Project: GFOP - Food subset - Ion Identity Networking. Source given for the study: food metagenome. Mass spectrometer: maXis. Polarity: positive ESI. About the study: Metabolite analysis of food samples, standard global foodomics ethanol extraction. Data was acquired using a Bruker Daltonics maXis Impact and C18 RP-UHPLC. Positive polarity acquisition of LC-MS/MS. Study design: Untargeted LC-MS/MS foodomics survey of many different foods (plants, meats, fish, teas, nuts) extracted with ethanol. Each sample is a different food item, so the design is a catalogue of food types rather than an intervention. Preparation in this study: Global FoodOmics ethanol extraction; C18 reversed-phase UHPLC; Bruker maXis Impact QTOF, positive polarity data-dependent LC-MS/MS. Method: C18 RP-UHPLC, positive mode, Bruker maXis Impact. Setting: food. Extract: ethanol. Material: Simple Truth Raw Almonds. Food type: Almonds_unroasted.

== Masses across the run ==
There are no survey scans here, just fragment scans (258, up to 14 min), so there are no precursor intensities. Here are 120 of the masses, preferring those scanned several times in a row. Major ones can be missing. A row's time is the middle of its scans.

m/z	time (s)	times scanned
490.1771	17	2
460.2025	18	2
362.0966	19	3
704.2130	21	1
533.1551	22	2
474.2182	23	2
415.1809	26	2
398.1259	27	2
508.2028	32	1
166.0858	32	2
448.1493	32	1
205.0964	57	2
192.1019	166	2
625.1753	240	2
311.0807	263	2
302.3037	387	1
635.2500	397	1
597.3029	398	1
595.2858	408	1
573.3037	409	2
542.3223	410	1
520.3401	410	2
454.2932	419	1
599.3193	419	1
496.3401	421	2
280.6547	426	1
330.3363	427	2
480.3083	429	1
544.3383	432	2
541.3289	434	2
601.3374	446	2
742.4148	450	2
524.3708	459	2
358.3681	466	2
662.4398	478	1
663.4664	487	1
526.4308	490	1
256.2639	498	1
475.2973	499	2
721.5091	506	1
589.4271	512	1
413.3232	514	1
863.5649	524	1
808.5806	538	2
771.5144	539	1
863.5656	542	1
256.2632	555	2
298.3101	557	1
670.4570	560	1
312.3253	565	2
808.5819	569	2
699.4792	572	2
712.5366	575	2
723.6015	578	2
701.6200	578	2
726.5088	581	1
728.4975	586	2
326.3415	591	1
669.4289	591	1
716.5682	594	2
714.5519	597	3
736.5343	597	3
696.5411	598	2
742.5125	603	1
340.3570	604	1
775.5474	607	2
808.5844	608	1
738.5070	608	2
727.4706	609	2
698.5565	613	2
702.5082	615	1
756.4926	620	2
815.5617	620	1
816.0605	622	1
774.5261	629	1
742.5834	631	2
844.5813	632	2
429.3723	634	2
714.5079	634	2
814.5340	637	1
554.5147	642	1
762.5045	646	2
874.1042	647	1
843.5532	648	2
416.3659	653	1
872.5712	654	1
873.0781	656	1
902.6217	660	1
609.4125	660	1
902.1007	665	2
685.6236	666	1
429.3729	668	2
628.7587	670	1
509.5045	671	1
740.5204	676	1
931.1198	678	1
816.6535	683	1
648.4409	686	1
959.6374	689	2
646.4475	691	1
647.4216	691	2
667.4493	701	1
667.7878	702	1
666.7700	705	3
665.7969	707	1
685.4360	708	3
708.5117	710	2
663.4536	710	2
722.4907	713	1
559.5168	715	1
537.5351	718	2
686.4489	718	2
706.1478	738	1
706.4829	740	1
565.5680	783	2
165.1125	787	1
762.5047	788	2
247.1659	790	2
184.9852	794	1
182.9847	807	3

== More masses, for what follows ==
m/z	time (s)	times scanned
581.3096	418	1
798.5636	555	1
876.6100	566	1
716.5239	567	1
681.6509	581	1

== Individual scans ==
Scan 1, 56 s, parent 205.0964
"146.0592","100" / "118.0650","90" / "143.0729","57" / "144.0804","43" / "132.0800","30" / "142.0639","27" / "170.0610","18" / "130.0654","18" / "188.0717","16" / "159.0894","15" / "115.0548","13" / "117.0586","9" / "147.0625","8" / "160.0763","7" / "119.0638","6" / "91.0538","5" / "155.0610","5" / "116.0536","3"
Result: Tryptophan, C11H12N2O2, [M+H]+, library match (level 2). SMILES NC(Cc1c[nH]c2ccccc12)C(=O)O.
Annotated peaks:
91.0538 C7H7+
115.0548 C9H7+ (C2H6N2O2 lost)
118.0650 C8H8N+ (*c1c[nH]c2ccccc12)
130.0654 C9H8N+ indolylmethyl (quinolinium)
132.0800 C9H10N+ (*Cc1c[nH]c2ccccc12)
142.0639 C10H8N+ (CH5NO2 lost)
143.0729 C10H9N+•
144.0804 C10H10N+ (CH3NO2 lost)
146.0592 C9H8NO+ (C2H5NO lost)

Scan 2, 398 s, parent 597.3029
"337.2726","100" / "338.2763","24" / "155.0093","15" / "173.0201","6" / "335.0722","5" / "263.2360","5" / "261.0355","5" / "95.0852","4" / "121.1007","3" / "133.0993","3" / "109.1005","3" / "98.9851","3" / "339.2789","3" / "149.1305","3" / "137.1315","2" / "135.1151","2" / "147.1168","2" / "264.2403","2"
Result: Tentatively the lipid LPI 18:2 (C27H49O12P, [M+H]+). (p = 0.67).
Annotated peaks:
155.0093 C3H8O5P+
173.0201 C3H10O6P+
261.0355 C6H14O9P+
263.2360 C18H31O+
335.0722 C9H20O11P+
337.2726 C21H37O3+

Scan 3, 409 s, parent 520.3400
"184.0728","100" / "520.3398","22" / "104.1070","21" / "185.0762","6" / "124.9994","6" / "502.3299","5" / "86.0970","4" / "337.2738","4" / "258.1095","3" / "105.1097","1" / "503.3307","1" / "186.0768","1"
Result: Lipid: LPC 18:2 (C26H50NO7P, [M+H]+). The chain is known only by its carbons and double bonds.
Annotated peaks:
104.1070 C5H14NO+
124.9994 C2H6O4P+
184.0728 C5H15NO4P+
502.3299 C26H49NO6P+ (H2O lost)
520.3398 precursor

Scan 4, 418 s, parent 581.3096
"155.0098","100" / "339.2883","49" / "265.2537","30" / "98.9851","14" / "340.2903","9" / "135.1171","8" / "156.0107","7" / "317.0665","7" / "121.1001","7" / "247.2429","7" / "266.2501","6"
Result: Tentatively the lipid LPI 18:1 (C27H51O12P, [M+H-H2O]+). (p = 0.54).
Annotated peaks:
121.1001 C9H13+
135.1171 C10H15+
155.0098 C3H8O5P+
247.2429 C18H31+
265.2537 C18H33O+
339.2883 C21H39O3+

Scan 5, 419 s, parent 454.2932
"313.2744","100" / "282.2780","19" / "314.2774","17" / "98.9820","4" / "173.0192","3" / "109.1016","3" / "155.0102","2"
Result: lysophosphatidylethanolamine; LPE 16:0; C21H44NO7P; [M+H]+.
Annotated peaks:
282.2780 C18H36NO+
313.2744 C19H37O3+

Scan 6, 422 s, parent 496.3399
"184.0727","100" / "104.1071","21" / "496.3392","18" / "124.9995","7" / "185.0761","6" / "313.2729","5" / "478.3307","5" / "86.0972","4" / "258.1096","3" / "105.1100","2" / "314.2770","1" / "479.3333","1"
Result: [M+H]+ of LPC 16:0, C24H50NO7P (rule-based lipid annotation). Branching and the place of the chain on the backbone are not determined.
Annotated peaks:
86.0972 C5H12N+
104.1071 C5H14NO+
124.9995 C2H6O4P+
184.0727 C5H15NO4P+
313.2729 C19H37O3+
478.3307 C24H49NO6P+ (H2O lost)
496.3392 precursor

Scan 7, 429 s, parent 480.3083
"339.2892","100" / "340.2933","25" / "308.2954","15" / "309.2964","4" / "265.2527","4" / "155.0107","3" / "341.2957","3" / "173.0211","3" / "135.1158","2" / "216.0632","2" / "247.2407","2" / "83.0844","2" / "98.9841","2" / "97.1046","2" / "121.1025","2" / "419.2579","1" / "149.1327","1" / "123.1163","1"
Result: Lipid: LPE 18:1 (C23H46NO7P, [M+H]+).
Annotated peaks:
308.2954 C20H38NO+
339.2892 C21H39O3+

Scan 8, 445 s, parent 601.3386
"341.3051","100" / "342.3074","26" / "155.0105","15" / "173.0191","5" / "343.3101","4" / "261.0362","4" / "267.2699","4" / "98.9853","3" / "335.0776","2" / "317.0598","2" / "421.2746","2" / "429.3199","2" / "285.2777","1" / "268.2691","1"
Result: Likely the lipid LPI 18:0 (C27H53O12P, [M+H]+). (p = 0.78).
Annotated peaks:
155.0105 C3H8O5P+
341.3051 C21H41O3+

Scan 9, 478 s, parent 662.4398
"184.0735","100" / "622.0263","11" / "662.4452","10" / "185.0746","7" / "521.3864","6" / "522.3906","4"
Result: Likely the lipid PS O-28:2 (C34H64NO9P, [M+H]+). (p = 0.73).
Annotated peaks:
184.0735 C5H15NO4P+
522.3906 C27H57NO6P+
662.4452 precursor

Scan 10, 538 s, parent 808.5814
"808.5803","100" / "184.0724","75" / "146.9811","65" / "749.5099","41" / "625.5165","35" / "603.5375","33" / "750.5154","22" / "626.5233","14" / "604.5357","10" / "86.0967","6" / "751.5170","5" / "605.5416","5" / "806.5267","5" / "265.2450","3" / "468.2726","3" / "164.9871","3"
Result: Tentatively the lipid PC 38:5 (C46H82NO8P, [M+H]+). This ion alone may not settle the call. (p = 0.59).
Annotated peaks:
86.0967 C5H12N+
184.0724 C5H15NO4P+
468.2726 C21H43NO8P+
626.5233 C37H73NO4P+
749.5099 C43H74O8P+ (C3H9N lost)
750.5154 C43H75O8P+•
808.5803 precursor

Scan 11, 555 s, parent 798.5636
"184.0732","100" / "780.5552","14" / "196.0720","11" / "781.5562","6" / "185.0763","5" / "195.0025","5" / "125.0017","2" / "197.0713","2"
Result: [M+H]+ of PC 36:4;O, C44H80NO9P. (p = 0.93).
Annotated peaks:
184.0732 C5H15NO4P+
196.0720 C6H15NO4P+
780.5552 C44H79NO8P+ (H2O lost)

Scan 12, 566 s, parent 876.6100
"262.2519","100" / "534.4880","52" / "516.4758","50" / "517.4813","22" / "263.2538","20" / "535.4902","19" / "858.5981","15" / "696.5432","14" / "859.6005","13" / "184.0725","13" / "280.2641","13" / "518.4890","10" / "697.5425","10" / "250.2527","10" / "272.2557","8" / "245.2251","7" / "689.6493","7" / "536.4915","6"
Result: Tentatively the lipid Hex2Cer 34:2;O3 (C46H85NO14, [M+H]+). (p = 0.68).
Annotated peaks:
245.2251 C18H29+
250.2527 C17H32N+
262.2519 C18H32N+
280.2641 C18H34NO+
516.4758 C34H62NO2+
534.4880 C34H64NO3+
696.5432 C40H74NO8+
859.6005 C46H85NO13+•

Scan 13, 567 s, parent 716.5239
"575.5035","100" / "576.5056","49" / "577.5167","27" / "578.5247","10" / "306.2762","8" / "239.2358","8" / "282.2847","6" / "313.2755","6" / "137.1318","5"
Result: [M+H]+ of PE 34:2, C39H74NO8P (rule-based lipid annotation).
Annotated peaks:
137.1318 C10H17+
239.2358 C16H31O+
575.5035 C37H67O4+
577.5167 C37H69O4+

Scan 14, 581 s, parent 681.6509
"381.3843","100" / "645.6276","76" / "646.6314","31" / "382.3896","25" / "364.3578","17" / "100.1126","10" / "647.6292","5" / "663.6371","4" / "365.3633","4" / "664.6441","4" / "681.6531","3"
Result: Tentatively CCCCCCC(O)CCCCCCCCCCC(=O)NCCCCCCNC(=O)CCCCCCCCCCC(O)CCCCCC or a related isomer (C42H84N2O4, [M+H]+). (p = 0.51).
Annotated peaks:
100.1126 C6H14N+
364.3578 C24H46NO+
381.3843 C24H49N2O+
645.6276 C42H81N2O2+ (2 H2O lost)
681.6531 precursor

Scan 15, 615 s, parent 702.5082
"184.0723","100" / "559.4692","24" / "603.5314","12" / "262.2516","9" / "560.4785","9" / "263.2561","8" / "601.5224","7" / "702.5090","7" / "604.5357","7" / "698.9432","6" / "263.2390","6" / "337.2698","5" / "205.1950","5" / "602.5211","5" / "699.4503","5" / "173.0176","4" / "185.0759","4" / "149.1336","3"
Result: phosphatidylcholine; PC 30:2; C38H72NO8P; [M+H]+.
Annotated peaks:
184.0723 C5H15NO4P+
205.1950 C15H25+
262.2516 C18H32N+
559.4692 C36H63O4+
560.4785 C32H67NO4P+
702.5090 precursor

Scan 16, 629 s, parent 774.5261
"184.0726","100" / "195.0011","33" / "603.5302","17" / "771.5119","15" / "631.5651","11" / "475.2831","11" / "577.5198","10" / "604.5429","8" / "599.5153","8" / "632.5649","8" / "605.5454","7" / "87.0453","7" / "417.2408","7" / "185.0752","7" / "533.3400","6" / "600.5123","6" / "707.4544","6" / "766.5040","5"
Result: Tentatively the lipid PS 35:2 (C41H76NO10P, [M+H]+). (p = 0.63).
Annotated peaks:
184.0726 C5H15NO4P+
475.2831 C24H44O7P+
577.5198 C37H69O4+
599.5153 C36H72O4P+
600.5123 C35H71NO4P+
603.5302 C39H71O4+

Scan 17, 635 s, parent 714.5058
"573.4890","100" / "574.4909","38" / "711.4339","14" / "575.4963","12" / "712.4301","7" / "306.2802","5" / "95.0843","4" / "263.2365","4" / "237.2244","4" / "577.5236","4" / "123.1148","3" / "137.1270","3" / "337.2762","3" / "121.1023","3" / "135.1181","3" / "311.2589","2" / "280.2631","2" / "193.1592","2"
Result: PE 34:3, C39H72NO8P, [M+H]+; phosphatidylethanolamine by its class-specific fragments.
Annotated peaks:
263.2365 C18H31O+
306.2802 C20H36NO+
573.4890 C37H65O4+

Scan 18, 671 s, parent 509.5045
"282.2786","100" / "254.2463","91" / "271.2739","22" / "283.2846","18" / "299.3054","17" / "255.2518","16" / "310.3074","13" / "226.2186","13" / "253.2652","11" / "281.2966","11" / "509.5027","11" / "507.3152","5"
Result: Tentatively N-[2-(tetradecanoylamino)ethyl]hexadecanamide, CCCCCCCCCCCCCCCC(=O)NCCNC(=O)CCCCCCCCCCCCC or a related isomer (C32H64N2O2, [M+H]+). (p = 0.50).
Annotated peaks:
254.2463 C16H32NO+
271.2739 C16H35N2O+
282.2786 C18H36NO+
299.3054 C18H39N2O+
509.5027 precursor

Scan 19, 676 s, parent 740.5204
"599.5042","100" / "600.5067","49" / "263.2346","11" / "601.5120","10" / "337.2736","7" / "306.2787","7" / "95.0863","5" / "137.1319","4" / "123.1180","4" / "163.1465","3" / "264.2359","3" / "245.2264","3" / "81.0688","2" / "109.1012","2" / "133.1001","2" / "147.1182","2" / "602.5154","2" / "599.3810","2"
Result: Level 3: PE 36:4 | C41H74NO8P | [M+H]+. Only the total of carbons and double bonds is known.
Annotated peaks:
95.0863 C7H11+
306.2787 C20H36NO+
337.2736 C21H37O3+
599.5042 C39H67O4+

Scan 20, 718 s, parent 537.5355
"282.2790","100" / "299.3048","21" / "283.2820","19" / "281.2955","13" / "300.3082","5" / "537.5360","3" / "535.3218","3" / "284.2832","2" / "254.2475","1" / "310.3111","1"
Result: Tentatively N-[2-(hexadecanoylamino)ethyl]hexadecanamide, CCCCCCCCCCCCCCCC(=O)NCCNC(=O)CCCCCCCCCCCCCCC or a related isomer (C34H68N2O2, [M+H]+). (p = 0.68).
Annotated peaks:
281.2955 C18H37N2+
282.2790 C18H36NO+
299.3048 C18H39N2O+
537.5360 precursor

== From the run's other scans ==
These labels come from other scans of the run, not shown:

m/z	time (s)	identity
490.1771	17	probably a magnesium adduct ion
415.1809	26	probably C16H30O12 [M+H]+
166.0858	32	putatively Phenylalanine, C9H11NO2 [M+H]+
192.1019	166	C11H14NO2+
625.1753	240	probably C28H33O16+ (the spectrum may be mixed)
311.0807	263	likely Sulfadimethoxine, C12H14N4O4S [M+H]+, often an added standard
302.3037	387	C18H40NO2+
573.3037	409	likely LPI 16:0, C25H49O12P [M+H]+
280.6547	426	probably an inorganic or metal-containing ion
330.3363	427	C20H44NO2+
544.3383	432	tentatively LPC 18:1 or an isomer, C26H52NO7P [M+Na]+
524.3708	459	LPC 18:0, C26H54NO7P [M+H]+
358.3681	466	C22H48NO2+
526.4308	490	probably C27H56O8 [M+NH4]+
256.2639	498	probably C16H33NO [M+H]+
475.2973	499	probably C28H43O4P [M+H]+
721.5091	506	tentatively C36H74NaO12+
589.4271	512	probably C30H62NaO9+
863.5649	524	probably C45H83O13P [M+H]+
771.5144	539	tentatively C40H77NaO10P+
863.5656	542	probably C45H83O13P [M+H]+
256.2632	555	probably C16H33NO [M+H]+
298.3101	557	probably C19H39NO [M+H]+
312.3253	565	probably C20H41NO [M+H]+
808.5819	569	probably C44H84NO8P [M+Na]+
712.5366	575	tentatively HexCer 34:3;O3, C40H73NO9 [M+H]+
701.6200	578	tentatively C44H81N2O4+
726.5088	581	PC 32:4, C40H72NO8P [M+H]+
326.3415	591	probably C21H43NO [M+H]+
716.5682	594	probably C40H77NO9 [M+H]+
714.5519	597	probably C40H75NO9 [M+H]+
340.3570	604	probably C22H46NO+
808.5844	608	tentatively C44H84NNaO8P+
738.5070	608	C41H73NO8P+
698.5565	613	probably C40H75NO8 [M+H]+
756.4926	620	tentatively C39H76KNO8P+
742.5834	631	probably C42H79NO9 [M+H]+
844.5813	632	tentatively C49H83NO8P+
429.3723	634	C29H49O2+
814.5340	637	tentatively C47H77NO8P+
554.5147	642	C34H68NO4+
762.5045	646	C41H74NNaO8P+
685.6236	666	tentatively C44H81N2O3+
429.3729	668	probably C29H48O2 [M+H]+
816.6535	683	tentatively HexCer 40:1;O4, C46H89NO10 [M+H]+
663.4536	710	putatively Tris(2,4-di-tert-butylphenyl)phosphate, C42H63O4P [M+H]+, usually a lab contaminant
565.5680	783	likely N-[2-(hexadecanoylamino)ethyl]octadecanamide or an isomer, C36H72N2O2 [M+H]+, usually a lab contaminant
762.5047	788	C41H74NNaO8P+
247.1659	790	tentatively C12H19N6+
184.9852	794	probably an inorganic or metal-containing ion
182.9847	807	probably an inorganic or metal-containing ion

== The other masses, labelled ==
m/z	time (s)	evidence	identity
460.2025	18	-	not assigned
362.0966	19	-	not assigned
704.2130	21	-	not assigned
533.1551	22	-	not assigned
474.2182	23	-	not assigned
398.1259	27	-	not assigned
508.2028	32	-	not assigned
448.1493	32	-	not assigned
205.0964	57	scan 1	putatively Tryptophan, C11H12N2O2 [M+H]+
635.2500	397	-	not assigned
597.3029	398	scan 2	tentatively LPI 18:2, C27H49O12P [M+H]+
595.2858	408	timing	probably [M+Na]+ of the molecule that gives 573.3037 (likely LPI 16:0)
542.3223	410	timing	probably [M+Na]+ of the molecule that gives 520.3401 (LPC 18:2)
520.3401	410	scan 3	LPC 18:2, C26H50NO7P [M+H]+
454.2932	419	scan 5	LPE 16:0, C21H44NO7P [M+H]+
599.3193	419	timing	probably [M+H]+ of the molecule that gives 581.3096 (tentatively LPI 18:1)
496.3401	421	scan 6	LPC 16:0, C24H50NO7P [M+H]+
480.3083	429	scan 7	LPE 18:1, C23H46NO7P [M+H]+
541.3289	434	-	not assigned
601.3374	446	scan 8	likely LPI 18:0, C27H53O12P [M+H]+
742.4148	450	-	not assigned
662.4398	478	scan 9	likely PS O-28:2, C34H64NO9P [M+H]+
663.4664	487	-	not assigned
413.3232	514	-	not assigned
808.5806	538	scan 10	tentatively PC 38:5, C46H82NO8P [M+H]+
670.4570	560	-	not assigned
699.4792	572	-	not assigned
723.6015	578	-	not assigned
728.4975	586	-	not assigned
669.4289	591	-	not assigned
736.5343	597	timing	probably [M+Na]+ of the molecule that gives 714.5519 (C40H75NO9)
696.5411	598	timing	probably [M+H-H2O]+ of the molecule that gives 714.5519 (C40H75NO9)
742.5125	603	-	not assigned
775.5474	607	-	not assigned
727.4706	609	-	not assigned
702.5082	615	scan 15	PC 30:2, C38H72NO8P [M+H]+
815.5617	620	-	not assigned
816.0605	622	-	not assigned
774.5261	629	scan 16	tentatively PS 35:2, C41H76NO10P [M+H]+
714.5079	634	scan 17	PE 34:3, C39H72NO8P [M+H]+
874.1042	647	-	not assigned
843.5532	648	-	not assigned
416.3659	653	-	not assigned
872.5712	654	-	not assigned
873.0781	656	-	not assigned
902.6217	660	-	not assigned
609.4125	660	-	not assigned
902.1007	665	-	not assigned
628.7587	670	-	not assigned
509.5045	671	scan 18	tentatively N-[2-(tetradecanoylamino)ethyl]hexadecanamide or an isomer, C32H64N2O2 [M+H]+, usually a lab contaminant
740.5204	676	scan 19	PE 36:4, C41H74NO8P [M+H]+
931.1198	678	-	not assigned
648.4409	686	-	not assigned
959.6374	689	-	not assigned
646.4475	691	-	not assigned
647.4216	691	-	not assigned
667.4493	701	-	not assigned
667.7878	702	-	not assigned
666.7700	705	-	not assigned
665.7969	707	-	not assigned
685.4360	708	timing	probably [M+Na]+ of the molecule that gives 663.4536 (putatively Tris(2,4-di-tert-butylphenyl)phosphate), usually a lab contaminant
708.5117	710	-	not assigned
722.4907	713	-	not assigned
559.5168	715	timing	probably [M+Na]+ of the molecule that gives 537.5351 (tentatively N-[2-(hexadecanoylamino)ethyl]hexadecanamide or an isomer), usually a lab contaminant
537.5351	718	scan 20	tentatively N-[2-(hexadecanoylamino)ethyl]hexadecanamide or an isomer, C34H68N2O2 [M+H]+, usually a lab contaminant
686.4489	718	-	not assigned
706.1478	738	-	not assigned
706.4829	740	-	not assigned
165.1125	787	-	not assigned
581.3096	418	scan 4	tentatively LPI 18:1, C27H51O12P [M+H-H2O]+
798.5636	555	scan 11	PC 36:4;O, C44H80NO9P [M+H]+
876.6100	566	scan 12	tentatively Hex2Cer 34:2;O3, C46H85NO14 [M+H]+
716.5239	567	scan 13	PE 34:2, C39H74NO8P [M+H]+
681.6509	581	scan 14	tentatively CCCCCCC(O)CCCCCCCCCCC(=O)NCCCCCCNC(=O)CCCCCCCCCCC(O)CCCCCC or an isomer, C42H84N2O4 [M+H]+, usually a lab contaminant

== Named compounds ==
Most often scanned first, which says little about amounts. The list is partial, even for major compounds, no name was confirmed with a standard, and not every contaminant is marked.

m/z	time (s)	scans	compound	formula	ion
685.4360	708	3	putatively Tris(2,4-di-tert-butylphenyl)phosphate, usually a lab contaminant	C42H63O4P	probably [M+Na]+
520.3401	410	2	LPC 18:2	C26H50NO7P	[M+H]+
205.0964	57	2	putatively Tryptophan	C11H12N2O2	[M+H]+
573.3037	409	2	likely LPI 16:0	C25H49O12P	[M+H]+
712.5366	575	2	tentatively HexCer 34:3;O3	C40H73NO9	[M+H]+
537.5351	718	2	tentatively N-[2-(hexadecanoylamino)ethyl]hexadecanamide or an isomer, usually a lab contaminant	C34H68N2O2	[M+H]+
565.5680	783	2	likely N-[2-(hexadecanoylamino)ethyl]octadecanamide or an isomer, usually a lab contaminant	C36H72N2O2	[M+H]+
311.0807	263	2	likely Sulfadimethoxine, often an added standard	C12H14N4O4S	[M+H]+
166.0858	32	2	putatively Phenylalanine	C9H11NO2	[M+H]+
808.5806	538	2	tentatively PC 38:5	C46H82NO8P	[M+H]+
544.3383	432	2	tentatively LPC 18:1 or an isomer	C26H52NO7P	[M+Na]+
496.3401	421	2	LPC 16:0	C24H50NO7P	[M+H]+
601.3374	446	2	likely LPI 18:0	C27H53O12P	[M+H]+
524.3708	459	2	LPC 18:0	C26H54NO7P	[M+H]+
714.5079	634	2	PE 34:3	C39H72NO8P	[M+H]+
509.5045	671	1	tentatively N-[2-(tetradecanoylamino)ethyl]hexadecanamide or an isomer, usually a lab contaminant	C32H64N2O2	[M+H]+
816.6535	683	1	tentatively HexCer 40:1;O4	C46H89NO10	[M+H]+
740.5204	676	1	PE 36:4	C41H74NO8P	[M+H]+
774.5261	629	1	tentatively PS 35:2	C41H76NO10P	[M+H]+
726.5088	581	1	PC 32:4	C40H72NO8P	[M+H]+
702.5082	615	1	PC 30:2	C38H72NO8P	[M+H]+
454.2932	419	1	LPE 16:0	C21H44NO7P	[M+H]+
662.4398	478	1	likely PS O-28:2	C34H64NO9P	[M+H]+
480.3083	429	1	LPE 18:1	C23H46NO7P	[M+H]+
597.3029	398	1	tentatively LPI 18:2	C27H49O12P	[M+H]+
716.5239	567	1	PE 34:2	C39H74NO8P	[M+H]+
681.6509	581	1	tentatively CCCCCCC(O)CCCCCCCCCCC(=O)NCCCCCCNC(=O)CCCCCCCCCCC(O)CCCCCC or an isomer, usually a lab contaminant	C42H84N2O4	[M+H]+
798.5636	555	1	PC 36:4;O	C44H80NO9P	[M+H]+
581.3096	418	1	tentatively LPI 18:1	C27H51O12P	[M+H-H2O]+
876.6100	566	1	tentatively Hex2Cer 34:2;O3	C46H85NO14	[M+H]+